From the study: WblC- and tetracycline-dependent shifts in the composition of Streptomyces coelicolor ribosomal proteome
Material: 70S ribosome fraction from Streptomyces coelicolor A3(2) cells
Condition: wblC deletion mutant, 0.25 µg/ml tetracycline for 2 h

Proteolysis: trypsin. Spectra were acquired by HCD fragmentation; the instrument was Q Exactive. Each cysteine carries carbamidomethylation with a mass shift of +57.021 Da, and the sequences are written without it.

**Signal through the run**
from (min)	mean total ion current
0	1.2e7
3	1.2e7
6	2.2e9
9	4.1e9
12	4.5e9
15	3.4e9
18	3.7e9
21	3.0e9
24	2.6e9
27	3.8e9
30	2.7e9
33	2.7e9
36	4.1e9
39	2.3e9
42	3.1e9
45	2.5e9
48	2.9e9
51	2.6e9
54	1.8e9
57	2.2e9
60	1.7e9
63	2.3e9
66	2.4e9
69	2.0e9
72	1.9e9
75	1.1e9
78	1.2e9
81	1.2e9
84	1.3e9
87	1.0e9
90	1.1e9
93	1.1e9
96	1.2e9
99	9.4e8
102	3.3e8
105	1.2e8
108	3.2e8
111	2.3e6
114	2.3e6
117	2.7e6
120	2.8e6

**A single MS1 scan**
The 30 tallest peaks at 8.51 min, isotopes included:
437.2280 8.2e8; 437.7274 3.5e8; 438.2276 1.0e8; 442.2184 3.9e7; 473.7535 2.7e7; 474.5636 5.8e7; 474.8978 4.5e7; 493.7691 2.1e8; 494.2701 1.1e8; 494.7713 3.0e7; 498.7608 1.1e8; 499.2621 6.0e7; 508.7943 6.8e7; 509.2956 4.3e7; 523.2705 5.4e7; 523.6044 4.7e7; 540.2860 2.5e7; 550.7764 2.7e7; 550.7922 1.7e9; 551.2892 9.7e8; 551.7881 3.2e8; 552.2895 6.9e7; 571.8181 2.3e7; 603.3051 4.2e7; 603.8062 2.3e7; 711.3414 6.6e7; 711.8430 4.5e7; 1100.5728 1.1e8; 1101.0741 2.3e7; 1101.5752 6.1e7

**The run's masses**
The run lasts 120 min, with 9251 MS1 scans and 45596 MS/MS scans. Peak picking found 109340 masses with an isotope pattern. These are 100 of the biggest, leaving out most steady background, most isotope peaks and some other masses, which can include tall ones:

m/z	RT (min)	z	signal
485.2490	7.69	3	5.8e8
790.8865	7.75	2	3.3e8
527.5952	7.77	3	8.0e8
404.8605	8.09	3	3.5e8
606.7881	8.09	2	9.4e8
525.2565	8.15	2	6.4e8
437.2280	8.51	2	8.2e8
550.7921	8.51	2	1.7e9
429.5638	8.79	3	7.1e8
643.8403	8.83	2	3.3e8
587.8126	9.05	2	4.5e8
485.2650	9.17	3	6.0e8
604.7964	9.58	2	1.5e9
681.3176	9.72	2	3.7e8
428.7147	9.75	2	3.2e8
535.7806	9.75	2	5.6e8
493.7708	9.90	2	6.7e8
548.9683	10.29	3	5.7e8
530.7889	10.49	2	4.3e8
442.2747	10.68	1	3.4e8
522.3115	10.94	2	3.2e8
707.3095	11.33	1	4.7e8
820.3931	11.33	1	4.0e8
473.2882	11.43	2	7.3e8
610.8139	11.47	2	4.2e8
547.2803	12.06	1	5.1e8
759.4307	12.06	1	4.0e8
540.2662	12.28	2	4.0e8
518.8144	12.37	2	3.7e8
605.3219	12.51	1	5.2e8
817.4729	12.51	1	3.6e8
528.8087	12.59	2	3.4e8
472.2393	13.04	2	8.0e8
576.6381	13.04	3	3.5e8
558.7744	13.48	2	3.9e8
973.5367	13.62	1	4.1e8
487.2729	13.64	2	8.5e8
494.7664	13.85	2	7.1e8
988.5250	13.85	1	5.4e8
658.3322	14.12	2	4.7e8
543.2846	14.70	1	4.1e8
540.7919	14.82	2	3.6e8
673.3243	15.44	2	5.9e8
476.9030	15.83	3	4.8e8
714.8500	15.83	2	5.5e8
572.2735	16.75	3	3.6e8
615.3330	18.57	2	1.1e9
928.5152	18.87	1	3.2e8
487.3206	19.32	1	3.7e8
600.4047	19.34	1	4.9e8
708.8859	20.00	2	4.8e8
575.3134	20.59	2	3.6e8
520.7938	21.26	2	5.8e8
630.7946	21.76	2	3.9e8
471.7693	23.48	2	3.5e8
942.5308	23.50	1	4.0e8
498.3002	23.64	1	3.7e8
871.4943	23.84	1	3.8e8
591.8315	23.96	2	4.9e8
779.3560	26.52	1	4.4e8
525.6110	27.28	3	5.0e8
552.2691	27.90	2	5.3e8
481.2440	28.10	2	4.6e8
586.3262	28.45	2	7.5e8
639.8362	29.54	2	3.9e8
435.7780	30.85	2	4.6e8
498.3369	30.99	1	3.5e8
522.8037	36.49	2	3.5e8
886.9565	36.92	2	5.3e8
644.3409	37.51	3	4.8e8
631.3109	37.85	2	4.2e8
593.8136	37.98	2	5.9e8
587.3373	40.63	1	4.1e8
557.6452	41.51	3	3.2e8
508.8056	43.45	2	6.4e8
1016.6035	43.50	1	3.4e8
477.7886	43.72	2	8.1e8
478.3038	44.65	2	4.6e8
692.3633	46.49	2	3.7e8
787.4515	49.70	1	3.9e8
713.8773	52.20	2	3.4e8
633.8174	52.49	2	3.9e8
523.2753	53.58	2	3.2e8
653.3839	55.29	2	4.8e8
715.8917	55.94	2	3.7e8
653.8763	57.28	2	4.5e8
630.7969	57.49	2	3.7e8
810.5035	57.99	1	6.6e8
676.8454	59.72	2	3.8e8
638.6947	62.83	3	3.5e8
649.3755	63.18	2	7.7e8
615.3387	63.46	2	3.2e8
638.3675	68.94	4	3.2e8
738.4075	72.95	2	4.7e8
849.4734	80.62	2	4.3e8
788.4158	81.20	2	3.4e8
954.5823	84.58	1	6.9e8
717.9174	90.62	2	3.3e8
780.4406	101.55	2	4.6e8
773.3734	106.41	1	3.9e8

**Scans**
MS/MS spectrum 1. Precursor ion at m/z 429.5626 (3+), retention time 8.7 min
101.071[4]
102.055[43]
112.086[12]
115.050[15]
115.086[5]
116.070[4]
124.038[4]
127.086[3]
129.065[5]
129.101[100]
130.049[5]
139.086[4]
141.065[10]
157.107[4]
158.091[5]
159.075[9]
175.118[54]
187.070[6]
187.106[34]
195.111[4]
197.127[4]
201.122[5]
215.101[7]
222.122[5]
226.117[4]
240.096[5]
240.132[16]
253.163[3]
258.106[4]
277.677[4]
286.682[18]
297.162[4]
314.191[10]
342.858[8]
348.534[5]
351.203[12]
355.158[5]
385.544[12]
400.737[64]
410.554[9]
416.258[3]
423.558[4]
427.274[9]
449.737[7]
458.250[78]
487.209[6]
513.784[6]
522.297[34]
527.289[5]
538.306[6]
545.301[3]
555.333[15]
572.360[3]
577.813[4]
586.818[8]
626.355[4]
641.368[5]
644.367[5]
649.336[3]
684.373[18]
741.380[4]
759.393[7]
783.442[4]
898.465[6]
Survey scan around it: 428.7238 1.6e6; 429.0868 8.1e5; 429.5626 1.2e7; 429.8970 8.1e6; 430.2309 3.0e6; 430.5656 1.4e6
Peak annotations: 175.118 is y1; 572.360 is y4; 286.682 is y4++; 351.203 is y5++; 400.737 is y6++; 458.250 is y7++; 522.297 is y8++; 348.534 is y8+++; 586.818 is y9++; 410.554 is y10+++; 115.050 is b2; 487.209 is b5; 157.107 is y1-H2O; 158.091 is y1-NH3; 314.191 is y2-NH3; 427.274 is y3-NH3; 555.333 is y4-NH3; 684.373 is y5-NH3; 783.442 is y6-NH3; 898.465 is y7-NH3; 449.737 is y7-NH3++; 513.784 is y8-NH3++; 577.813 is y9-H2O++; 355.158 is b4-NH3; 423.558 is precursor-H2O+++; 159.075 is int GE-CO; 187.070 is int GE; 187.106 is int DV-CO; 215.101 is int DV; 240.096 is int EQ-H2O; 258.106 is int EQ; 527.289 is int EQIR; 101.071 is immonium Q; 102.055 is immonium E; 112.086 is immonium R-NH3
Rank 1: GGEKDVEQIRR (99%)

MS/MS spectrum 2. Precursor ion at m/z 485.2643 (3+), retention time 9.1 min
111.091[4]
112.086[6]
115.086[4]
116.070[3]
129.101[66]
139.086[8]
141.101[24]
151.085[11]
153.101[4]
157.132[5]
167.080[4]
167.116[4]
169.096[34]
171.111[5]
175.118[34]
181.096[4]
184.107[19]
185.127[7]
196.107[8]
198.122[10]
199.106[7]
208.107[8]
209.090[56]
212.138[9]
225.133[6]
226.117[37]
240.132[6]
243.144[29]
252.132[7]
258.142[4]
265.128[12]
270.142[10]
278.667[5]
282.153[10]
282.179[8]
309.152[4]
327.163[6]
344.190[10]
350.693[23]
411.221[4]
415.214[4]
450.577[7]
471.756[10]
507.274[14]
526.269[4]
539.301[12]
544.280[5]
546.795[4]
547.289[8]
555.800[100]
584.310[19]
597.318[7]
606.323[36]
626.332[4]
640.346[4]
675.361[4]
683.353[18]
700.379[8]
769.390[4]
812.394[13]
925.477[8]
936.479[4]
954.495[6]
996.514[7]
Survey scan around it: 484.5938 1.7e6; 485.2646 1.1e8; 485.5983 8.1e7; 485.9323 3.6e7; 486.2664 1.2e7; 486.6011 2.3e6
Peak annotations: 175.118 is y1; 278.667 is y4++; 700.379 is y6; 350.693 is y6++; 415.214 is y7++; 471.756 is y8++; 507.274 is y9++; 555.800 is y10++; 606.323 is y11++; 243.144 is b2; 344.190 is b3; 539.301 is y4-NH3; 626.332 is y5-NH3; 683.353 is y6-NH3; 812.394 is y7-NH3; 925.477 is y8-NH3; 996.514 is y9-NH3; 546.795 is y10-H2O++; 547.289 is y10-NH3++; 597.318 is y11-H2O++; 225.133 is b2-H2O; 226.117 is b2-NH3; 327.163 is b3-NH3; 141.101 is int PA-CO; 157.132 is int AL-CO; 169.096 is int PA; 171.111 is int TP-CO; 181.096 is int TP-H2O; 185.127 is int AL; 199.106 is int TP; 252.132 is int TPA-H2O; 270.142 is int TPA; 282.179 is int PAL; 411.221 is int PALE; 112.086 is immonium R-NH3
Rank 1: NKTPALEGSPQRR (99%)

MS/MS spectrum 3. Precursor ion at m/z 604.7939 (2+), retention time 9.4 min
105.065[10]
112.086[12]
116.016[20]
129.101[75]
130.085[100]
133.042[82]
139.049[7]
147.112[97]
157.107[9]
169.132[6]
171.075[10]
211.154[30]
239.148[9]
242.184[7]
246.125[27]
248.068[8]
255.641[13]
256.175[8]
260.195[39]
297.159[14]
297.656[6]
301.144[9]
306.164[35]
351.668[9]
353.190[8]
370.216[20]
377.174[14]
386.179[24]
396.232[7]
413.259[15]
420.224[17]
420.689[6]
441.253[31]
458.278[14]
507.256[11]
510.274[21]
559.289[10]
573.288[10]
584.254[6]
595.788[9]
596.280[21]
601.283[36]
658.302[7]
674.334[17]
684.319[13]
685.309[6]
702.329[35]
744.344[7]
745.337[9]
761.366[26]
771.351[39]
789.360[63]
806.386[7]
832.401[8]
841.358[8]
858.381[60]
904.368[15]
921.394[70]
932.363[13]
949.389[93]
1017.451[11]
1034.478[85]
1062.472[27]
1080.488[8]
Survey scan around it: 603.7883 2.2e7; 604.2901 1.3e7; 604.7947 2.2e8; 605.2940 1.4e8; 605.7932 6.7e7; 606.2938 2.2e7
Peak annotations: 147.112 is y1; 260.195 is y2; 420.224 is y3; 507.256 is y4; 256.175 is b2; 370.216 is b3; 441.253 is b4; 601.283 is b5; 301.144 is b5++; 702.329 is b6; 351.668 is b6++; 789.360 is b7; 949.389 is b8; 1062.472 is b9; 129.101 is y1-H2O; 130.085 is y1-NH3; 242.184 is y2-H2O; 239.148 is b2-NH3; 353.190 is b3-NH3; 584.254 is b5-NH3; 684.319 is b6-H2O; 685.309 is b6-NH3; 771.351 is b7-H2O; 386.179 is b7-H2O++; 932.363 is b8-NH3; 413.259 is a4; 573.288 is a5; 674.334 is a6; 761.366 is a7; 921.394 is a8; 1034.478 is a9; 595.788 is precursor-H2O++; 596.280 is precursor-NH3++; 248.068 is int SC; 112.086 is immonium R-NH3; 133.042 is immonium C(cam)
Rank 1: RVNACTSCIK (99%)

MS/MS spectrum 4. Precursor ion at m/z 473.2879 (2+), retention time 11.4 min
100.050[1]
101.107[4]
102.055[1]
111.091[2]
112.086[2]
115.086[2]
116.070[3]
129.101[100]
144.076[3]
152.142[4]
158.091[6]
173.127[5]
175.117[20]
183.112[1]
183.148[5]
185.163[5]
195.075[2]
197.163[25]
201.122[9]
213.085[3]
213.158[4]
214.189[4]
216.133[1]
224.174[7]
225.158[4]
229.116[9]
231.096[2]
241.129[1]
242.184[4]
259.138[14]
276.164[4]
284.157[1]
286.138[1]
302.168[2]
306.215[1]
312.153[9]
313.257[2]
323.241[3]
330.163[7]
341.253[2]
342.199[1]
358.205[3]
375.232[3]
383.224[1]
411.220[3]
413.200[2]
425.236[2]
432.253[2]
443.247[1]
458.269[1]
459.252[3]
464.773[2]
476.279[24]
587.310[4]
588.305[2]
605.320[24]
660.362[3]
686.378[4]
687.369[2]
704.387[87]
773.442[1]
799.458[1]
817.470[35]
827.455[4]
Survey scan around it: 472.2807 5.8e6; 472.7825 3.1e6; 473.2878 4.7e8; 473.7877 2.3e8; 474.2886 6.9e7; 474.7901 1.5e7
Peak annotations: 175.117 is y1; 276.164 is y2; 375.232 is y3; 476.279 is y4; 605.320 is y5; 704.387 is y6; 817.470 is y7; 242.184 is b2; 341.253 is b3; 158.091 is y1-NH3; 259.138 is y2-NH3; 358.205 is y3-NH3; 458.269 is y4-H2O; 459.252 is y4-NH3; 587.310 is y5-H2O; 686.378 is y6-H2O; 799.458 is y7-H2O; 224.174 is b2-H2O; 225.158 is b2-NH3; 323.241 is b3-H2O; 101.107 is a1; 214.189 is a2; 313.257 is a3; 464.773 is precursor-NH3++; 173.127 is int TV-CO; 183.112 is int TV-H2O; 185.163 is int IV-CO; 201.122 is int TV; 213.085 is int ET-H2O; 213.158 is int IV; 229.116 is int VE; 231.096 is int ET; 284.157 is int TVT-H2O; 302.168 is int TVT; 312.153 is int VET-H2O; 330.163 is int VET; 342.199 is int IVE; 443.247 is int IVET; 102.055 is immonium E; 112.086 is immonium R-NH3
Rank 1: KIVETVTR (99%)

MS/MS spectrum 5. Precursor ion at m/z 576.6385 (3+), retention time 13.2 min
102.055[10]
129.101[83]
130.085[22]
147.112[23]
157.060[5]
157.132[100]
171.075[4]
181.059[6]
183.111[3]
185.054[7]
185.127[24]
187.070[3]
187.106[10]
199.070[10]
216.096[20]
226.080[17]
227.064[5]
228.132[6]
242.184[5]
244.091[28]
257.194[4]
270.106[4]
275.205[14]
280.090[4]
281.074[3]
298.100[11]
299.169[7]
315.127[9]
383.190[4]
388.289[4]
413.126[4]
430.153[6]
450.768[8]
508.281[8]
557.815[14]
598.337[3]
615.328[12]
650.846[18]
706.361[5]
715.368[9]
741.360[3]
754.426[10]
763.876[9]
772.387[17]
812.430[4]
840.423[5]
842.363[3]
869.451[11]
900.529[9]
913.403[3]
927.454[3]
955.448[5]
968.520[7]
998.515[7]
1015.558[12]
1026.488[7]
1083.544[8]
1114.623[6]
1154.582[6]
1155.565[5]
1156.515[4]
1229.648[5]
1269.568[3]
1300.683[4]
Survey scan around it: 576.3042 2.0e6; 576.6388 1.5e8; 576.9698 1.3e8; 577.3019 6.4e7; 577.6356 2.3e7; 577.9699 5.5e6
Peak annotations: 147.112 is y1; 275.205 is y2; 388.289 is y3; 900.529 is y8; 450.768 is y8++; 1015.558 is y9; 508.281 is y9++; 1114.623 is y10; 557.815 is y10++; 1229.648 is y11; 615.328 is y11++; 1300.683 is y12; 650.846 is y12++; 715.368 is y13++; 772.387 is y14++; 185.127 is b2; 299.169 is b3; 1269.568 is b12; 129.101 is y1-H2O; 130.085 is y1-NH3; 257.194 is y2-H2O; 706.361 is y13-H2O++; 763.876 is y14-NH3++; 157.132 is a2; 187.070 is int AD; 216.096 is int NE-CO; 226.080 is int NE-H2O; 228.132 is int LN; 242.184 is int LK; 244.091 is int NE; 315.127 is int NEA; 430.153 is int NEAD; 102.055 is immonium E
Rank 1: ALNEADVDNNRGALKK (99%)

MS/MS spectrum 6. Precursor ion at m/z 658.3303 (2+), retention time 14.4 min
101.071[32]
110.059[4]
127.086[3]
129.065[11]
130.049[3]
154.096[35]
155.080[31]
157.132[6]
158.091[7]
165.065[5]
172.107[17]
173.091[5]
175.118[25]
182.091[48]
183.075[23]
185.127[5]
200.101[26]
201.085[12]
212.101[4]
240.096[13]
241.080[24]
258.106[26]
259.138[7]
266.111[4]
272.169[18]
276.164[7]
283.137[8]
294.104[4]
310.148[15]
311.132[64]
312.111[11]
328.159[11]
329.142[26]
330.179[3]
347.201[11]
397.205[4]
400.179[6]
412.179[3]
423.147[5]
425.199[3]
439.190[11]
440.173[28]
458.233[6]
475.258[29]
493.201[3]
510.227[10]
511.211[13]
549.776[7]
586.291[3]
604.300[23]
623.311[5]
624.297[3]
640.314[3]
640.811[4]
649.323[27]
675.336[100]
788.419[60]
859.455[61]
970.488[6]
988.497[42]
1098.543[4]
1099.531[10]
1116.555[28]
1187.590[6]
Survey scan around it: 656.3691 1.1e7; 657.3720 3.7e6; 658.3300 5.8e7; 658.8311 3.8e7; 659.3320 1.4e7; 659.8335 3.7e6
Peak annotations: 175.118 is y1; 276.164 is y2; 347.201 is y3; 475.258 is y4; 604.300 is y5; 675.336 is y6; 788.419 is y7; 859.455 is y8; 988.497 is y9; 1116.555 is y10; 1187.590 is y11; 200.101 is b2; 328.159 is b3; 158.091 is y1-NH3; 259.138 is y2-NH3; 458.233 is y4-NH3; 586.291 is y5-H2O; 970.488 is y9-H2O; 1098.543 is y10-H2O; 1099.531 is y10-NH3; 549.776 is y10-H2O++; 182.091 is b2-H2O; 183.075 is b2-NH3; 310.148 is b3-H2O; 311.132 is b3-NH3; 439.190 is b4-H2O; 440.173 is b4-NH3; 510.227 is b5-H2O; 511.211 is b5-NH3; 623.311 is b6-H2O; 624.297 is b6-NH3; 101.071 is a1; 172.107 is a2; 649.323 is precursor-H2O++; 155.080 is int AT-H2O; 157.132 is int AI-CO; 173.091 is int AT; 185.127 is int AI; 201.085 is int EA; 240.096 is int QE-H2O; 258.106 is int QE; 329.142 is int AQE; 400.179 is int AQEA
Rank 1: QAQEAIAEQATR (99%)

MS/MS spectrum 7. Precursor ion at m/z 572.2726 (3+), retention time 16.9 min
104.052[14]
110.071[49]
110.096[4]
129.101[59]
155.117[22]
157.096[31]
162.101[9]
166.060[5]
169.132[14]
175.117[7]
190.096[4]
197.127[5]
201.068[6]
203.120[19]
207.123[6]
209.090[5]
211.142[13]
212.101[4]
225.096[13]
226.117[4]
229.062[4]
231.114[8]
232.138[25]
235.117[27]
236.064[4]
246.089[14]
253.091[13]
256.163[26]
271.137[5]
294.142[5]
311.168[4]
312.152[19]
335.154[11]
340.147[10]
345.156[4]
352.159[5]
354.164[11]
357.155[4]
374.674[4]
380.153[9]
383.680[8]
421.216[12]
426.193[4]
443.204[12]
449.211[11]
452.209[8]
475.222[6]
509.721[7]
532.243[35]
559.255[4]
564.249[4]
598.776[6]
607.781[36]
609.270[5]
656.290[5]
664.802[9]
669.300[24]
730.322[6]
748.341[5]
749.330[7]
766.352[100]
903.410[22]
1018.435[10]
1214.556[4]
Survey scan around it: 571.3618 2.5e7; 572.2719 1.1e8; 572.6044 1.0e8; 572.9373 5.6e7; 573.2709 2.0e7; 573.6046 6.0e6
Peak annotations: 175.117 is y1; 232.138 is y2; 475.222 is y5; 532.243 is y6; 669.300 is y7; 335.154 is y7++; 766.352 is y8; 383.680 is y8++; 903.410 is y9; 452.209 is y9++; 1018.435 is y10; 509.721 is y10++; 559.255 is y11++; 1214.556 is y12; 607.781 is y12++; 664.802 is y13++; 730.322 is y14++; 157.096 is b2; 256.163 is b3; 748.341 is y8-H2O; 749.330 is y8-NH3; 374.674 is y8-H2O++; 443.204 is y9-H2O++; 598.776 is y12-H2O++; 656.290 is y13-NH3++; 129.101 is a2; 169.132 is int PV-CO; 197.127 is int PV; 203.120 is int VM-CO; 207.123 is int HP-CO; 212.101 is int NP; 225.096 is int DH-CO; 231.114 is int VM; 235.117 is int HP; 246.089 is int MN; 253.091 is int DH; 311.168 is int NPV; 312.152 is int PVD; 345.156 is int VMN; 352.159 is int VDH; 426.193 is int NPVD; 449.211 is int PVDH; 104.052 is immonium M; 110.071 is immonium H
Rank 1: GVVMNPVDHPHGGGEGR (99%)

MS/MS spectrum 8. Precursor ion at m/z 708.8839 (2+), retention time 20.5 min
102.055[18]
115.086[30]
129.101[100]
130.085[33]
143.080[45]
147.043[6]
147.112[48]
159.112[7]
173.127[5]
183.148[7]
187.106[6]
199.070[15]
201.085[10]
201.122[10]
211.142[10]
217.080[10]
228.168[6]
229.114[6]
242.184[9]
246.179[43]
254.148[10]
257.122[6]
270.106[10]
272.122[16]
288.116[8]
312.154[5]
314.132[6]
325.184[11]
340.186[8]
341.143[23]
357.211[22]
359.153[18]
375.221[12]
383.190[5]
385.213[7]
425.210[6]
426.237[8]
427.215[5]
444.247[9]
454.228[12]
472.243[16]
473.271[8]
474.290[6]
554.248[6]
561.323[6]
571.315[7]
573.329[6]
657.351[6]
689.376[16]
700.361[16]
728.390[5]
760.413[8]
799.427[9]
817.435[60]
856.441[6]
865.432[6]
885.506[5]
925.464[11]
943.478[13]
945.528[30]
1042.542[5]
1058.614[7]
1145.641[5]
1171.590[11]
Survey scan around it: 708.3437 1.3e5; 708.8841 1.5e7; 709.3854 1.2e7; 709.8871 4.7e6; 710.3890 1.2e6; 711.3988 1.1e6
Peak annotations: 147.112 is y1; 246.179 is y2; 375.221 is y3; 474.290 is y4; 561.323 is y5; 689.376 is y7; 760.413 is y8; 817.435 is y9; 945.528 is y10; 473.271 is y10++; 1058.614 is y11; 1145.641 is y12; 573.329 is y12++; 143.080 is b2; 272.122 is b3; 359.153 is b4; 657.351 is b7; 728.390 is b8; 856.441 is b10; 943.478 is b11; 1042.542 is b12; 1171.590 is b13; 129.101 is y1-H2O; 130.085 is y1-NH3; 228.168 is y2-H2O; 357.211 is y3-H2O; 799.427 is y9-H2O; 341.143 is b4-H2O; 454.228 is b5-H2O; 925.464 is b11-H2O; 115.086 is a2; 159.112 is int SV-CO; 173.127 is int SL-CO; 187.106 is int SV; 199.070 is int ES-H2O; 201.085 is int AE; 201.122 is int SL; 217.080 is int ES; 242.184 is int LK; 257.122 is int GAGA; 270.106 is int AES-H2O; 288.116 is int AES; 102.055 is immonium E
Rank 1: AAESLKGAGASVEVK (99%)

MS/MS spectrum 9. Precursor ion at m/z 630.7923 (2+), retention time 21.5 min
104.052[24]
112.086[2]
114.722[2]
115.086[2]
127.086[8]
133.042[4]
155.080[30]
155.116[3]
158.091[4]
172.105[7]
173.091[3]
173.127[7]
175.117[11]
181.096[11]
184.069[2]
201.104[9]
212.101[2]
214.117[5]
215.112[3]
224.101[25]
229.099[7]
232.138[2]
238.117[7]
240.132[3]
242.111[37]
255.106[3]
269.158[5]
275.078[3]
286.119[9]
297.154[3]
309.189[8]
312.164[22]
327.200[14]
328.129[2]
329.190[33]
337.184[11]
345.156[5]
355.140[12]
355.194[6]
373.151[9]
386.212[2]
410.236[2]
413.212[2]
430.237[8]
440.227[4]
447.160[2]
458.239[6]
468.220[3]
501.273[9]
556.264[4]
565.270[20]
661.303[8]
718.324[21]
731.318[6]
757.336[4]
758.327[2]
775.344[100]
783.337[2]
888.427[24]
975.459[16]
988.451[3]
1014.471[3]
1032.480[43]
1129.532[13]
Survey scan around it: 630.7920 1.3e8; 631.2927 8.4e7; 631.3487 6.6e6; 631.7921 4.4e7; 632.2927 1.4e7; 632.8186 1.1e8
Peak annotations: 175.117 is y1; 232.138 is y2; 329.190 is y3; 430.237 is y4; 501.273 is y5; 661.303 is y6; 718.324 is y7; 775.344 is y8; 888.427 is y9; 975.459 is y10; 1032.480 is y11; 1129.532 is y12; 565.270 is y12++; 229.099 is b2; 286.119 is b3; 373.151 is b4; 158.091 is y1-NH3; 215.112 is y2-NH3; 312.164 is y3-NH3; 413.212 is y4-NH3; 757.336 is y8-H2O; 1014.471 is y11-H2O; 556.264 is y12-H2O++; 355.140 is b4-H2O; 468.220 is b5-H2O; 201.104 is a2; 345.156 is a4; 127.086 is int PG-CO; 155.080 is int PG; 173.091 is int AT; 224.101 is int PGS-H2O; 242.111 is int PGS; 275.078 is int GGC; 355.194 is int PGSI; 104.052 is immonium M; 112.086 is immonium R-NH3; 133.042 is immonium C(cam)
Rank 1: MPGSIGGCATPGR (99%)

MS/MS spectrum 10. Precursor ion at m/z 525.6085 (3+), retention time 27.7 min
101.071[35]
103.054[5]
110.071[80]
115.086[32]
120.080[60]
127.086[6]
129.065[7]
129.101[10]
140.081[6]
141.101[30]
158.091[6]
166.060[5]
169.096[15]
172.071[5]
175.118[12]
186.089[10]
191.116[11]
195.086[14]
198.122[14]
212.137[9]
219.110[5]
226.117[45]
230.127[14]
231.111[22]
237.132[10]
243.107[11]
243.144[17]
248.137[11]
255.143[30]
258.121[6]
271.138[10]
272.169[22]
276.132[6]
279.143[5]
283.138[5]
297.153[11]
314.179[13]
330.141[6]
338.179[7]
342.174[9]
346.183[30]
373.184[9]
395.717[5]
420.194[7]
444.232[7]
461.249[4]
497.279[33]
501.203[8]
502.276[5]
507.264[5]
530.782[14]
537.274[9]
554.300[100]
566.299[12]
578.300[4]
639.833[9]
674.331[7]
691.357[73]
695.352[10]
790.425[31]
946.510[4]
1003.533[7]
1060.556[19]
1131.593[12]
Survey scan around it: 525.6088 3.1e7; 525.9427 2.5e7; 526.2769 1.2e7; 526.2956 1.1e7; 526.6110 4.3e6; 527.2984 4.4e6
Peak annotations: 175.118 is y1; 272.169 is y2; 497.279 is y4; 554.300 is y5; 691.357 is y6; 346.183 is y6++; 790.425 is y7; 395.717 is y7++; 946.510 is y9; 1003.533 is y10; 502.276 is y10++; 1060.556 is y11; 530.782 is y11++; 1131.593 is y12; 566.299 is y12++; 639.833 is y13++; 169.096 is b2; 297.153 is b3; 158.091 is y1-NH3; 255.143 is y2-NH3; 537.274 is y5-NH3; 674.331 is y6-NH3; 695.352 is y14-NH3++; 279.143 is b3-H2O; 141.101 is a2; 129.065 is int AG; 172.071 is int GGG; 191.116 is int FA-CO; 195.086 is int HG; 198.122 is int PQ-CO; 219.110 is int FA; 226.117 is int PQ; 237.132 is int VH; 243.107 is int AGGG; 248.137 is int QF-CO; 271.138 is int GGGV; 276.132 is int QF; 283.138 is int GPQ; 373.184 is int PQF; 420.194 is int HGPQ; 101.071 is immonium Q; 110.071 is immonium H; 120.080 is immonium F
Rank 1: APQFAGGGVVHGPQPR (99%)

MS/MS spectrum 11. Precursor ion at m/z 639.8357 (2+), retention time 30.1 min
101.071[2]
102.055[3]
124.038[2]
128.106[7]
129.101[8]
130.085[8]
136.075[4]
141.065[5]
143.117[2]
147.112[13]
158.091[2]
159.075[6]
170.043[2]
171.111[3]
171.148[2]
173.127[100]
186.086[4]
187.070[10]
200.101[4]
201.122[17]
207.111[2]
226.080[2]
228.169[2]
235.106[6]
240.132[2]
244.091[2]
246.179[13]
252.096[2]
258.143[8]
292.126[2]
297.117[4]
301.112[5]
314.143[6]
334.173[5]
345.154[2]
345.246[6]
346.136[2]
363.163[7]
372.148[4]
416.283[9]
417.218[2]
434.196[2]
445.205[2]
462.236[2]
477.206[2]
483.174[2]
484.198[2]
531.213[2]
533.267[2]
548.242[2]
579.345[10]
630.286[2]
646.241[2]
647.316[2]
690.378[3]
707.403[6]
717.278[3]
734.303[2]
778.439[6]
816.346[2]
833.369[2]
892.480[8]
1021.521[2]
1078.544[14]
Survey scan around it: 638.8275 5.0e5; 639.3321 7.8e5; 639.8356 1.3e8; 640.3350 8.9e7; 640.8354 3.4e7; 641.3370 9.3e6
Peak annotations: 147.112 is y1; 246.179 is y2; 345.246 is y3; 416.283 is y4; 579.345 is y5; 707.403 is y6; 778.439 is y7; 892.480 is y8; 1021.521 is y9; 1078.544 is y10; 201.122 is b2; 258.143 is b3; 129.101 is y1-H2O; 130.085 is y1-NH3; 228.169 is y2-H2O; 690.378 is y6-NH3; 240.132 is b3-H2O; 484.198 is b5-NH3; 173.127 is a2; 143.117 is int LG-CO; 158.091 is int NA-CO; 159.075 is int GE-CO; 171.111 is int LG; 186.086 is int NA; 187.070 is int GE; 200.101 is int AQ; 207.111 is int YA-CO; 226.080 is int EN-H2O; 235.106 is int YA; 244.091 is int EN; 292.126 is int QY; 301.112 is int GEN; 314.143 is int NAQ; 334.173 is int YAV; 363.163 is int AQY; 372.148 is int GENA; 477.206 is int NAQY; 101.071 is immonium Q; 102.055 is immonium E; 136.075 is immonium Y
Rank 1: SLGENAQYAVVK (99%)

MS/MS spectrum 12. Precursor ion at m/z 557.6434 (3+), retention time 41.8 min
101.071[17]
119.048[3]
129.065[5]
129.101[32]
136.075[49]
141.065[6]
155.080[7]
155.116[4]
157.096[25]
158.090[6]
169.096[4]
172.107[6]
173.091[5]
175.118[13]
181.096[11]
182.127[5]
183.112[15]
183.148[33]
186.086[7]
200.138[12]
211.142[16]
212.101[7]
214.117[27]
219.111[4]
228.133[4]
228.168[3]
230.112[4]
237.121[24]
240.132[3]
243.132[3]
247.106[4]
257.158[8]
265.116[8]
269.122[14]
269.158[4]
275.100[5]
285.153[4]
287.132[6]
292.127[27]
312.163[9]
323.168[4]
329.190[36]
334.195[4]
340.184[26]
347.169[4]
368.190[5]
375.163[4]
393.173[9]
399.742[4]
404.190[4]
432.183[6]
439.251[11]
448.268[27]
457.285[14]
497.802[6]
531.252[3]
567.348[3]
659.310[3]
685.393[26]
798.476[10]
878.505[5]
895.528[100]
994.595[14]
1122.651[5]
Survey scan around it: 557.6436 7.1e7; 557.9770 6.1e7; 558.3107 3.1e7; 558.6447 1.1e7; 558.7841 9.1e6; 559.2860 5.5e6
Peak annotations: 175.118 is y1; 329.190 is y3; 457.285 is y4; 685.393 is y6; 798.476 is y7; 399.742 is y7++; 895.528 is y8; 448.268 is y8++; 994.595 is y9; 497.802 is y9++; 1122.651 is y10; 157.096 is b2; 214.117 is b3; 285.153 is b4; 158.090 is y1-NH3; 312.163 is y3-NH3; 334.195 is y6-H2O++; 878.505 is y8-NH3; 368.190 is b5-H2O; 531.252 is b6-H2O; 659.310 is b7-H2O; 129.101 is a2; 257.158 is a4; 129.065 is int GA; 155.080 is int PG; 173.091 is int AT; 183.148 is int PI-CO; 186.086 is int GGA; 200.138 is int QV-CO; 211.142 is int PI; 212.101 is int GAT-H2O; 228.133 is int QV; 228.168 is int VK; 230.112 is int GAT; 237.121 is int TY-CO; 243.132 is int IE; 247.106 is int TY-H2O; 265.116 is int TY; 287.132 is int GGAT; 292.127 is int YQ; 340.184 is int PIE; 375.163 is int TYQ-H2O; 393.173 is int TYQ; 439.251 is int VPIE; 567.348 is int PIEVK; 101.071 is immonium Q; 136.075 is immonium Y
Rank 1: VGGATYQVPIEVKPGR (99%)

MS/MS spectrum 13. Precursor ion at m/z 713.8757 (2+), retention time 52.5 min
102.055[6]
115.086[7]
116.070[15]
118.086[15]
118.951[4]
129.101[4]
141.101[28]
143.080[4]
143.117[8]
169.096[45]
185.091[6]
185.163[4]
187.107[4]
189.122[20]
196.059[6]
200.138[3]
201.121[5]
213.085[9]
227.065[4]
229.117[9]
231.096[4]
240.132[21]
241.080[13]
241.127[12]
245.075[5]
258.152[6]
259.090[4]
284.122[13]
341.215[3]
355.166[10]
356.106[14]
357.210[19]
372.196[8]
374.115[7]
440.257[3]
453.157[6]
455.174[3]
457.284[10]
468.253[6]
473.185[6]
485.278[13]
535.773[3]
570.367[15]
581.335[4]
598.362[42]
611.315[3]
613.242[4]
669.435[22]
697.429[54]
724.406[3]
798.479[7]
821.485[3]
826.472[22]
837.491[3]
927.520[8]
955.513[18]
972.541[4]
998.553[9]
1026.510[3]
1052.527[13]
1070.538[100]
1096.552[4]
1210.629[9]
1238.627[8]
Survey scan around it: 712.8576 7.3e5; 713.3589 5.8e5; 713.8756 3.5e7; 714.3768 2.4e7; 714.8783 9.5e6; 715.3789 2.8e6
Peak annotations: 118.086 is y1; 189.122 is y2; 357.210 is y4; 258.152 is b2; 372.196 is b3; 485.278 is b4; 598.362 is b5; 697.429 is b6; 826.472 is b7; 955.513 is b8; 1070.538 is b9; 535.773 is b9++; 1238.627 is b11; 241.127 is b2-NH3; 355.166 is b3-NH3; 468.253 is b4-NH3; 581.335 is b5-NH3; 1052.527 is b9-H2O; 457.284 is a4; 570.367 is a5; 669.435 is a6; 798.479 is a7; 927.520 is a8; 1210.629 is a11; 115.086 is int AA-CO; 141.101 is int PA-CO; 143.080 is int AA; 169.096 is int PA; 185.091 is int DP-CO; 201.121 is int VE-CO; 213.085 is int DP; 227.065 is int ED-H2O; 229.117 is int VE; 231.096 is int EE-CO; 240.132 is int PAA; 241.080 is int EE-H2O; 245.075 is int ED; 259.090 is int EE; 284.122 is int DPA; 341.215 is int NLL; 356.106 is int EED-H2O; 374.115 is int EED; 473.185 is int VEED; 102.055 is immonium E
Rank 1: TRNLLVEEDPAAV (99%)

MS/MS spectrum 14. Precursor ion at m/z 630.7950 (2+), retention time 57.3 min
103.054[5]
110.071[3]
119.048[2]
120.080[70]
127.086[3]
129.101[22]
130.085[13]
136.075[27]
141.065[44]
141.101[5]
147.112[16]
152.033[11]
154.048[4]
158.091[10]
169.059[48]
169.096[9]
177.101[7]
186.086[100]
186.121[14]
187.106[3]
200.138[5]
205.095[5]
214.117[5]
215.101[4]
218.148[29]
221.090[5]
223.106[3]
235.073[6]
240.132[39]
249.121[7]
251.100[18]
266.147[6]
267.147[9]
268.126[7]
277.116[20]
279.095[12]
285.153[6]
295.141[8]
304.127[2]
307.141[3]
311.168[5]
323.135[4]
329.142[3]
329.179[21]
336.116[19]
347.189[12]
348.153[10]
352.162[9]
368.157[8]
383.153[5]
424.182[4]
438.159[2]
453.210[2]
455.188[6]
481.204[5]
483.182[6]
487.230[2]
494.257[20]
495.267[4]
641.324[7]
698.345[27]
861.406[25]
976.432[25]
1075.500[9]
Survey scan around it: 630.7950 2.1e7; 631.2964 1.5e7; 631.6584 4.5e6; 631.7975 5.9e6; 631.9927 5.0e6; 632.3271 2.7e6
Peak annotations: 147.112 is y1; 218.148 is y2; 347.189 is y3; 494.257 is y4; 641.324 is y5; 698.345 is y6; 861.406 is y7; 976.432 is y8; 1075.500 is y9; 186.086 is b2; 285.153 is b3; 129.101 is y1-H2O; 130.085 is y1-NH3; 200.138 is y2-H2O; 329.179 is y3-H2O; 169.059 is b2-NH3; 268.126 is b3-NH3; 383.153 is b4-NH3; 158.091 is a2; 177.101 is int GF-CO; 186.121 is int NV-CO; 187.106 is int VD-CO; 205.095 is int GF; 214.117 is int NV; 215.101 is int VD; 221.090 is int YG; 249.121 is int FE-CO; 251.100 is int DY-CO; 267.147 is int FF-CO; 277.116 is int FE; 279.095 is int DY; 295.141 is int FF; 329.142 is int NVD; 336.116 is int DYG; 348.153 is int FEA; 352.162 is int GFF; 368.157 is int YGF; 424.182 is int FFE; 481.204 is int GFFE; 483.182 is int DYGF; 120.080 is immonium F; 136.075 is immonium Y
Rank 1: ANVDYGFFEAK (99%)

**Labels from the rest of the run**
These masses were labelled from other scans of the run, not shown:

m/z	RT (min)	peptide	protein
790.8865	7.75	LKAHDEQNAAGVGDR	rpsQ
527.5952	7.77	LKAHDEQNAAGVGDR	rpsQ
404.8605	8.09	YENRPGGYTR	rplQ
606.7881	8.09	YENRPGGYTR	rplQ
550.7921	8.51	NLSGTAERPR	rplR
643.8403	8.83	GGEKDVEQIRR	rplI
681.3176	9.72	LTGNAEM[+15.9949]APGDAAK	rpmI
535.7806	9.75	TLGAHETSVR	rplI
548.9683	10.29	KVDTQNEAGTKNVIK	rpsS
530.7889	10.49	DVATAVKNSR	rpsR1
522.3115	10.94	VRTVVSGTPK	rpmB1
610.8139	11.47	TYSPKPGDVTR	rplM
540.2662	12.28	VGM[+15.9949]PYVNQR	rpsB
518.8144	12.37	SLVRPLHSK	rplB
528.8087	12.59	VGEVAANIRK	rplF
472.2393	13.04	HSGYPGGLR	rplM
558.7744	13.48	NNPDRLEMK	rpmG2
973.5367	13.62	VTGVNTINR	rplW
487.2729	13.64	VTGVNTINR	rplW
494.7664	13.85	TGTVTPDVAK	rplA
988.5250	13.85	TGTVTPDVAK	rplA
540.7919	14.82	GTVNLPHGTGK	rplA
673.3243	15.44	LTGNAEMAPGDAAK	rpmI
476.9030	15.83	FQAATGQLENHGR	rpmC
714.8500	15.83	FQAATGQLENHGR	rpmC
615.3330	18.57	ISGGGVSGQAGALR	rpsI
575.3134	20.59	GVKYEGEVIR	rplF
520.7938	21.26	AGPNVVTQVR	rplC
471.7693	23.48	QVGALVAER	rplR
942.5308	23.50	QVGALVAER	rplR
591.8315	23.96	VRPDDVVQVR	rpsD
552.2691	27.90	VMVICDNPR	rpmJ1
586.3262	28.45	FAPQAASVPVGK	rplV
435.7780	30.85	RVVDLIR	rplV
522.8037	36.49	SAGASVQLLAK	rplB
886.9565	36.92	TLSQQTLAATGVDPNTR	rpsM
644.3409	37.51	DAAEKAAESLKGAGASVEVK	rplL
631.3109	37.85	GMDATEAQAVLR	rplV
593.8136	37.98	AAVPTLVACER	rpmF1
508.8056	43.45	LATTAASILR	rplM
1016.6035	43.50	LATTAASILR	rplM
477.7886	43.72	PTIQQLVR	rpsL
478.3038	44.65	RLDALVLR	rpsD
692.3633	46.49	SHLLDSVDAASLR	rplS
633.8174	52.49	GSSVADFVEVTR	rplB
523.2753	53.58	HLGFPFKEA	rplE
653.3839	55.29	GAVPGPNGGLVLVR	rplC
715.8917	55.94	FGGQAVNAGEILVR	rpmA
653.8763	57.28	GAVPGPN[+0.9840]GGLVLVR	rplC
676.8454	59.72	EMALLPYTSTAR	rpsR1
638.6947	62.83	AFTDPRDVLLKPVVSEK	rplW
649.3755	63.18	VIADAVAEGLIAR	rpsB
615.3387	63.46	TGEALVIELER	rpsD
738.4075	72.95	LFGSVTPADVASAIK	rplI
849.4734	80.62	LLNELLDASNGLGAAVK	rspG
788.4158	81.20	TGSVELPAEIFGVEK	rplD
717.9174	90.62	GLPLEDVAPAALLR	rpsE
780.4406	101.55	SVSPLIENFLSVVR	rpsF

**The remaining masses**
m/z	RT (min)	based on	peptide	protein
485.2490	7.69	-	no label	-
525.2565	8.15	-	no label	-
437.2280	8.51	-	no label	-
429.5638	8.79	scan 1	GGEKDVEQIRR	rplI
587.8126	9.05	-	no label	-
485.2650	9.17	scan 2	NKTPALEGSPQRR	rpsL
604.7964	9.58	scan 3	RVNACTSCIK	rpmB1
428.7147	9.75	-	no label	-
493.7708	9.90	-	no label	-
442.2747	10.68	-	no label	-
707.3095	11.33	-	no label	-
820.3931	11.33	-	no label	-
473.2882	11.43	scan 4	KIVETVTR	rpsJ
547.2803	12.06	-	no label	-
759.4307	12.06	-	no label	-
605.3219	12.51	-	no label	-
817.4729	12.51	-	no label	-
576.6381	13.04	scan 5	ALNEADVDNNRGALKK	rpsI
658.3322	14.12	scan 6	QAQEAIAEQATR	rpsB
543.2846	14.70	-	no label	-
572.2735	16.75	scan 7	GVVMNPVDHPHGGGEGR	rplB
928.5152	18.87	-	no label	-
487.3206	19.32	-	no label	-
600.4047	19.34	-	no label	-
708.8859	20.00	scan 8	AAESLKGAGASVEVK	rplL
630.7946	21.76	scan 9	MPGSIGGCATPGR	rplC
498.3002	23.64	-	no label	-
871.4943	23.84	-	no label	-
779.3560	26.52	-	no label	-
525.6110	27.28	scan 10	APQFAGGGVVHGPQPR	rplD
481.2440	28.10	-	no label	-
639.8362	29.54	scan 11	SLGENAQYAVVK	rplJ
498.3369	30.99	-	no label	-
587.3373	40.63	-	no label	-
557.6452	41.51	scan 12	VGGATYQVPIEVKPGR	rspG
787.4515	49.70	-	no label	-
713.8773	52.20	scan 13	TRNLLVEEDPAAV	rplA
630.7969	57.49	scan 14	ANVDYGFFEAK	rpsC
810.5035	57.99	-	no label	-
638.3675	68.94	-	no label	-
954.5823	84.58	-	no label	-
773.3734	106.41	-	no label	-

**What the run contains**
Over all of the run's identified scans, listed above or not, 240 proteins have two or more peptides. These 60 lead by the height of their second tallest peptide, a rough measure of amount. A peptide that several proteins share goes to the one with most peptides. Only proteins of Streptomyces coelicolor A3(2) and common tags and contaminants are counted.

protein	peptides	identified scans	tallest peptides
Large ribosomal subunit protein uL13 (rplM, Q53874)	15	102	8.0e8 6.4e8 4.2e8
Small ribosomal subunit protein uS12 (rpsL, P0A4A3)	20	88	8.1e8 6.0e8 2.4e8
Large ribosomal subunit protein bL9 (rplI, Q9X8U5)	29	151	7.1e8 5.6e8 4.7e8
Small ribosomal subunit protein uS13 (rpsM, O86773)	20	52	6.7e8 5.3e8 2.4e8
Large ribosomal subunit protein uL3 (rplC, Q9L0E0)	30	271	5.8e8 4.8e8 3.9e8
Large ribosomal subunit protein bL12 (rplL, P41102)	22	176	4.8e8 4.8e8 3.1e8
Small ribosomal subunit protein uS2 (rpsB, O31212)	35	211	7.7e8 4.7e8 4.0e8
Small ribosomal subunit protein uS4 (rpsD, Q9KXP5)	31	192	4.9e8 4.6e8 3.2e8
Large ribosomal subunit protein uL22 (rplV, Q9L0D5)	12	77	7.5e8 4.6e8 4.2e8
Small ribosomal subunit protein uS10 (rpsJ, P66337)	21	78	7.3e8 3.9e8 2.4e8
Small ribosomal subunit protein bS18A (rpsR1, P66470)	17	57	4.3e8 3.8e8 4.4e7
Large ribosomal subunit protein uL2 (rplB, Q9L0D7)	34	179	3.9e8 3.7e8 3.6e8
Large ribosomal subunit protein uL1 (rplA, P48950)	33	251	7.1e8 3.6e8 3.4e8
Large ribosomal subunit protein uL23 (rplW, Q9L0D8)	20	225	8.5e8 3.5e8 1.5e8
Large ribosomal subunit protein uL18 (rplR, P46788)	17	75	1.7e9 3.5e8 2.6e8
Small ribosomal subunit protein uS9 (rpsI, Q53875)	15	53	1.1e9 3.5e8 1.6e8
Large ribosomal subunit protein uL4 (rplD, Q9L0D9)	21	225	5.0e8 3.4e8 2.4e8
Large ribosomal subunit protein uL6 (rplF, P46786)	26	141	3.6e8 3.4e8 3.1e8
Small ribosomal subunit protein uS7 (rspG, Q9L0K4)	26	110	4.3e8 3.2e8 2.2e8
Large ribosomal subunit protein bL28A (rpmB1, Q9ZBR5)	13	27	1.5e9 3.2e8 2.0e8
Small ribosomal subunit protein uS5 (rpsE, P46790)	24	109	3.3e8 3.1e8 2.9e8
Large ribosomal subunit protein uL10 (rplJ, P41103)	37	192	3.9e8 2.8e8 2.5e8
Large ribosomal subunit protein uL29 (rpmC, Q9L0D2)	17	84	5.5e8 2.8e8 2.3e8
Small ribosomal subunit protein bS6 (rpsF, Q9X8U2)	19	96	4.6e8 2.7e8 1.9e8
Small ribosomal subunit protein uS17 (rpsQ, Q9L0D1)	20	87	8.0e8 2.6e8 1.7e8
Large ribosomal subunit protein uL24 (rplX, Q9L0C9)	23	67	3.8e8 2.6e8 1.7e8
Large ribosomal subunit protein uL5 (rplE, Q9L0C8)	30	227	3.2e8 2.5e8 1.9e8
Small ribosomal subunit protein uS3 (rpsC, Q9L0D4)	47	138	3.7e8 2.5e8 2.3e8
Large ribosomal subunit protein bL19 (rplS, P0A477)	20	116	3.7e8 2.4e8 2.2e8
Large ribosomal subunit protein bL33B (rpmG2, P66233)	5	22	3.9e8 2.3e8 1.9e8
Small ribosomal subunit protein bS1 (rpsA, Q9S2K5)	47	193	2.2e8 2.2e8 2.0e8
Large ribosomal subunit protein bL17 (rplQ, O86775)	18	77	9.4e8 2.2e8 1.9e8
Small ribosomal subunit protein bS20 (rpsT, Q9RDM3)	8	34	2.5e8 2.2e8 1.3e8
Large ribosomal subunit protein bL35 (rpmI, O88059)	6	32	5.9e8 2.2e8 7.3e7
Small ribosomal subunit protein uS11 (rpsK, P72403)	17	80	3.3e8 1.9e8 1.5e8
Small ribosomal subunit protein uS8 (rpsH, P49399)	16	88	2.0e8 1.8e8 9.5e7
Large ribosomal subunit protein bL21 (rplU, Q9L1I0)	14	52	2.0e8 1.8e8 1.4e8
Large ribosomal subunit protein bL32A (rpmF1, Q9ZBQ8)	7	27	5.9e8 1.7e8 1.8e7
Large ribosomal subunit protein uL30 (rpmD, P46789)	10	39	2.6e8 1.6e8 1.0e8
Large ribosomal subunit protein uL15 (rplO, P46787)	18	103	2.1e8 1.5e8 8.2e7
Small ribosomal subunit protein uS19 (rpsS, Q9L0D6)	16	88	5.7e8 1.5e8 1.2e8
Large ribosomal subunit protein bL20 (rplT, O88058)	21	78	2.2e8 1.5e8 1.1e8
Small ribosomal subunit protein bS16 (rpsP, O69879)	12	74	1.7e8 1.4e8 1.0e8
Large ribosomal subunit protein uL11 (rplK, P0A463)	18	67	2.8e8 1.4e8 1.4e8
Large ribosomal subunit protein uL14 (rplN, Q9L0D0)	19	65	1.9e8 1.4e8 7.9e7
Large ribosomal subunit protein bL27 (rpmA, Q9L1I1)	12	147	3.7e8 1.3e8 1.2e8
Large ribosomal subunit protein uL16 (rplP, Q9L0D3)	10	98	1.8e8 1.2e8 1.2e8
Small ribosomal subunit protein uS15 (rpsO, O86655)	17	74	1.3e8 1.2e8 8.1e7
Large ribosomal subunit protein bL31 (rpmE, Q9K4E5)	8	90	1.6e8 9.6e7 7.9e7
Probable cytosol aminopeptidase (pepA, Q9S2Q7)	35	83	1.0e8 8.6e7 7.1e7
Large ribosomal subunit protein bL25 (rplY, Q9K3T9)	13	70	2.6e8 7.7e7 4.5e7
Keratin, type I cytoskeletal 9 (KRT9, P35527, Homo sapiens), a common contaminant	26	51	8.8e7 7.1e7 5.7e7
Translation initiation factor IF-2 (infB, Q8CJQ8)	41	85	8.6e7 6.8e7 6.4e7
Keratin, type II cytoskeletal 1 (KRT1, P04264, Homo sapiens), a common contaminant	38	68	9.3e7 6.3e7 5.5e7
Polyribonucleotide nucleotidyltransferase (pnp, Q8CJQ6)	30	57	7.6e7 4.9e7 4.3e7
Trypsin (P00761, Sus scrofa), a common contaminant	4	7	8.6e7 4.6e7 2.6e6
Translation initiation factor IF-3 (infC, O88060)	14	33	2.0e8 4.1e7 2.9e7
Keratin, type II cytoskeletal 2 epidermal (KRT2, P35908, Homo sapiens), a common contaminant	30	42	4.0e7 3.9e7 3.8e7
Small ribosomal subunit protein uS14B (rpsZ, P66417)	5	19	2.0e8 3.6e7 2.3e7
Keratin, type I cytoskeletal 10 (KRT10, P13645, Homo sapiens), a common contaminant	32	48	6.3e7 3.5e7 3.4e7

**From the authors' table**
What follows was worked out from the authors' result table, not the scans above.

Effect of wblC deletion on 70S ribosome-associated proteins in tetracycline-treated Streptomyces coelicolor

WblC, the Streptomyces counterpart of mycobacterial WhiB7, is a WhiB-like transcription factor that activates many translation-related and resistance genes when cells meet antibiotics that target the ribosome. Wild-type and ΔwblC Streptomyces coelicolor were both treated with sub-inhibitory tetracycline (0.25 µg/ml, 2 h), and 70S ribosomes were purified on sucrose gradients to see which ribosome-associated proteins depend on WblC.

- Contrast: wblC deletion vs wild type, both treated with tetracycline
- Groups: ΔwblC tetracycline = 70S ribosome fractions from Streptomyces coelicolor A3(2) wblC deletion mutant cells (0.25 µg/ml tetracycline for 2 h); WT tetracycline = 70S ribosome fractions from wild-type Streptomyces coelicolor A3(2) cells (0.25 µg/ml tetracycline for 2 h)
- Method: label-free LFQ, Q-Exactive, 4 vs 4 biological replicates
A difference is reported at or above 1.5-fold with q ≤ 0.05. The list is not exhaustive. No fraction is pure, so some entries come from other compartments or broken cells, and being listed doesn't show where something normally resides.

Of 381 proteins tested, 29 were higher and 70 lower in “ΔwblC tetracycline” than in “WT tetracycline”.

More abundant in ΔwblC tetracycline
- pepA – Probable cytosol aminopeptidase [Q9S2Q7]  31x, q=0.0002
- rimM – Ribosome maturation factor RimM [P0A4D3]  11x, q=2e-06
- SCO3903 – Alanine racemase N-terminal domain-containing protein [Q9X8T9]  9.1x, q=0.003
- SCO3261 – ATP-binding protein [Q9X8D4]  5.5x, q=0.0002
- SCO4198 – DNA-binding protein [Q9FCH1]  4x, q=0.007
- SCO3262 – HNH nuclease domain-containing protein [Q9X8D5]  3.8x, q=0.0008
- SCO2321 – Secreted protein [Q9KXJ9]  3.2x, q=0.002
- SCO2897 – Probable secreted penicillin-binding protein [Q9KZQ6]  2.8x, q=0.03
- SCO3375 – Lsr2-like protein [Q9X8N1]  2.4x, q=0.02
- SCO6225 – Secreted protein [O86590]  2.3x, q=0.001
- SCO6224 – Secreted protein [O86589]  2.2x, q=0.004
- SCO2594 – Exopolysaccharide phosphotransferase SCO2594 [Q9L1I2]  2.1x, q=0.005
- bkdA1 – Branched-chain alpha keto acid dehydrogenase E1 alpha subunit [Q9XA60]  2x, q=0.004
- SCO4076 – LSR2-like protein [Q9RKK8]  1.9x, q=0.02
- f42a – F42a [Q9KIM1]  1.9x, q=0.03
- SCO3967 – Conserved hypothetical membrane protein [Q93J39]  1.8x, q=0.02
- SCO4199 – Heparin-binding hemagglutinin [Q9FCH0]  1.7x, q=0.01
- SCO4944 – DNA-binding protein [Q9ADL0]  1.7x, q=0.02
- bkdB1 – Branched-chain alpha keto acid dehydrogenase E1 beta subunit [Q9XA61]  1.7x, q=0.03
- SCO3196 – Fructose-specific permease [Q9KYU9]  1.6x, q=0.04
- SCO5901 – Uncharacterized RNA methyltransferase SCO5901 [O54099]  1.6x, q=0.03
- SCO3895 – Membrane protein [Q9X8T1]  1.6x, q=0.04
- pyk2 – Pyruvate kinase [Q9L299]  1.6x, q=0.02
- SCO5519 – proline dehydrogenase [Q9Z560]  1.6x, q=0.02
- bldKB – BldKB, putative ABC transport system lipoprotein [Q93IU2]  1.5x, q=0.01
- SCO2105 – Transcriptional regulatory protein [Q8CK07]  1.5x, q=0.03
- rpmJ1 – Large ribosomal subunit protein bL36A [P66301]  1.5x, q=0.02
- SCO4033 – Membrane protein [Q9ADM5]  1.5x, q=0.02
- pyrD – Dihydroorotate dehydrogenase (quinone) [Q9KXR7]  1.5x, q=0.03

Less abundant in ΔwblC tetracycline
- SCO4278 – Prokaryotic-type class I peptide chain release factors domain-containing protein [Q9KXW3]  140x, q=7e-06
- SCO5707 – DUF503 domain-containing protein [Q9Z526]  15x, q=2e-05
- SCO6530 – Putative metallopeptidase domain-containing protein [O86712]  7.8x, q=0.0006
- SCO2532 – PhoH-like protein [Q9L2L5]  7.6x, q=2e-06
- rbfA – Ribosome-binding factor A [Q9Z527]  7.2x, q=9e-06
- SCO2463 – ABC transporter [Q9L2F3]  6.8x, q=0.004
- SCO6720 – ABC transporter [Q9X7M6]  6.6x, q=3e-05
- SCO5813 – Uncharacterized protein [O69990]  6.3x, q=0.03
- SCO2015 – Nucleotidase [Q9S2I8]  4.8x, q=0.02
- hpf – Ribosome hibernation promoting factor [Q9KYX2]  4.8x, q=3e-05
- SCO1631 – Probable helicase HelY [Q9RJ70]  4.4x, q=3e-06
- SCO1566 – Acyltransferase [Q9L1B5]  4.4x, q=0.0002
- SCO4651 – Putative lipoprotein SCO4651 [P41109]  3.8x, q=7e-05
- SCO5281 – Multifunctional 2-oxoglutarate metabolism enzyme [Q9FBR4]  3.6x, q=0.0005
- sihF – Integration host factor [Q9KXR9]  3.6x, q=0.007
- hrpA – RNA helicase [Q9RKJ4]  3.4x, q=3e-05
- infA – Translation initiation factor IF-1 [P60515]  3.3x, q=0.0003
- gcvP – Glycine dehydrogenase (decarboxylating) [Q9AK84]  3.3x, q=0.005
- tktA1 – Transketolase [Q9XAC1]  3.3x, q=0.0006
- SCO1991 – RNA-binding S4 domain-containing protein [Q9S2L2]  3.2x, q=0.0004
- der – GTPase Der [Q9EWW8]  2.9x, q=0.0003
- SCO2168 – PspA/IM30 family protein [Q9S2R8]  2.8x, q=0.0004
- SCO1975 – Uridine kinase [Q93JI7]  2.8x, q=0.0004
- relA – GTP pyrophosphokinase [P52560]  2.8x, q=0.002
- prfA – Peptide chain release factor 1 [Q9K4E4]  2.5x, q=0.0008
- rimP – Ribosome maturation factor RimP [Q9KYR2]  2.5x, q=0.04
- SCO1651 – tRNA (adenine(58)-N(1))-methyltransferase TrmI [Q9RJ57]  2.5x, q=0.0003
- SCO1123 – Uncharacterized protein [Q9EX03]  2.5x, q=0.0004
- SCO3089 – ABC transporter ATP-binding protein [Q9KZ60]  2.4x, q=0.002
- SCO4246 – Gp5/Type VI secretion system Vgr protein OB-fold domain-containing protein [Q9L0P5]  2.3x, q=0.005
- prfB – Peptide chain release factor 2 [Q53915]  2.3x, q=0.0003
- SCO1768 – Pseudouridine synthase [Q9S232]  2.3x, q=0.0004
- SCO1785 – Iron-siderophore uptake system ATP-binding component [Q9S215]  2.2x, q=0.02
- jag – Jag [Q7BUY9]  2.2x, q=0.0005
- smpB – SsrA-binding protein [Q9L1S9]  2.2x, q=0.0004
- lepA – Elongation factor 4 [Q9RDC9]  2.2x, q=0.005
- opuABC – Glycine betaine transport system permease protein [Q9RJ81]  2.1x, q=0.01
- hup2 – DNA-binding protein HU 2 [P0A3H7]  2.1x, q=0.008
- glnA – Glutamine synthetase [P15106]  2.1x, q=0.003
- ettA – Energy-dependent translational throttle protein EttA [Q9L244]  2.1x, q=0.006
- SCO1790 – Tetratricopeptide repeat protein [Q9S210]  2.1x, q=0.002
- hflX – GTPase HflX [O69972]  2.1x, q=0.01
- SCO5552 – Regulator [O86533]  2.1x, q=0.008
- SCO2164 – Integral membrane efflux protein [Q8CK05]  2x, q=0.02
- pnp – Polyribonucleotide nucleotidyltransferase [Q8CJQ6]  2x, q=0.0002
- SCO4253 – Phage tail sheath family protein [Q9L0N8]  2x, q=0.01
- obg – GTPase Obg [P95722]  2x, q=0.005
- SCO1152 – Helicase [Q9KZJ3]  2x, q=0.04
- rlmG – Ribosomal RNA large subunit methyltransferase G [Q9K3L9]  2x, q=0.002
- SCO3007 – Winged helix-turn-helix domain-containing protein [Q9KYX4]  2x, q=0.05
- SCO6743 – Transcriptional accessory protein [Q9X7P9]  1.9x, q=0.01
- gap – Glyceraldehyde-3-phosphate dehydrogenase [Q9Z518]  1.9x, q=0.03
- uvrA – UvrABC system protein A [Q9Z507]  1.9x, q=0.003
- khpA – RNA-binding protein KhpA [P0A4Q4]  1.9x, q=0.005
- SCO5748 – Circadian input-output histidine kinase CikA [O86808]  1.8x, q=0.003
- SCO5661 – GP-PDE domain-containing protein [O86738]  1.8x, q=0.004
- SCO4244 – Uncharacterized protein [Q9L0P7]  1.8x, q=0.04
- SCO2591 – Secreted protein [Q9L1I5]  1.8x, q=0.04
- SCO2599 – Ribonuclease E [Q9L1H8]  1.7x, q=0.02
- SCO0736 – Secreted protein [Q9EWT5]  1.7x, q=0.02
- dxs2 – 1-deoxy-D-xylulose-5-phosphate synthase 2 [Q8CJP7]  1.6x, q=0.03
- rnc – Ribonuclease 3 [Q9ZBQ7]  1.6x, q=0.02
- SCO1511 – DUF349 domain-containing protein [Q8CK26]  1.6x, q=0.01
- rsfS – Ribosomal silencing factor RsfS [Q9RDK9]  1.6x, q=0.03
- SCO2137 – RNA-binding protein [Q9X7Z6]  1.5x, q=0.03
- SCO2317 – Methyltransferase [Q9KXK3]  1.5x, q=0.04
- groEL1 – Chaperonin GroEL 1 [P40171]  1.5x, q=0.03

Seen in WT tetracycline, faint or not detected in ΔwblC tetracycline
- SCO6529 – ATP/GTP binding protein [O86711]  4/4 replicates
- SCO3299 – 3'-phosphate/5'-hydroxy nucleic acid ligase [Q9X891]  4/4 replicates
- SCO1147 – ABC transporter transmembrane subunit [Q8CK38]  4/4 replicates

Many proteins that are lower in the mutant are ribosome-associated factors that tetracycline raises in wild type, including SCO4278, SCO5707, the PhoH-like protein, RbfA, Hpf and HelY. The aminopeptidase PepA and the maturation factor RimM are instead much higher in the mutant. Some metabolic enzymes, such as transketolase and glycine dehydrogenase, are also lower in the mutant, which may reflect differing cytoplasmic carryover into the gradient fraction and not direct regulation by WblC.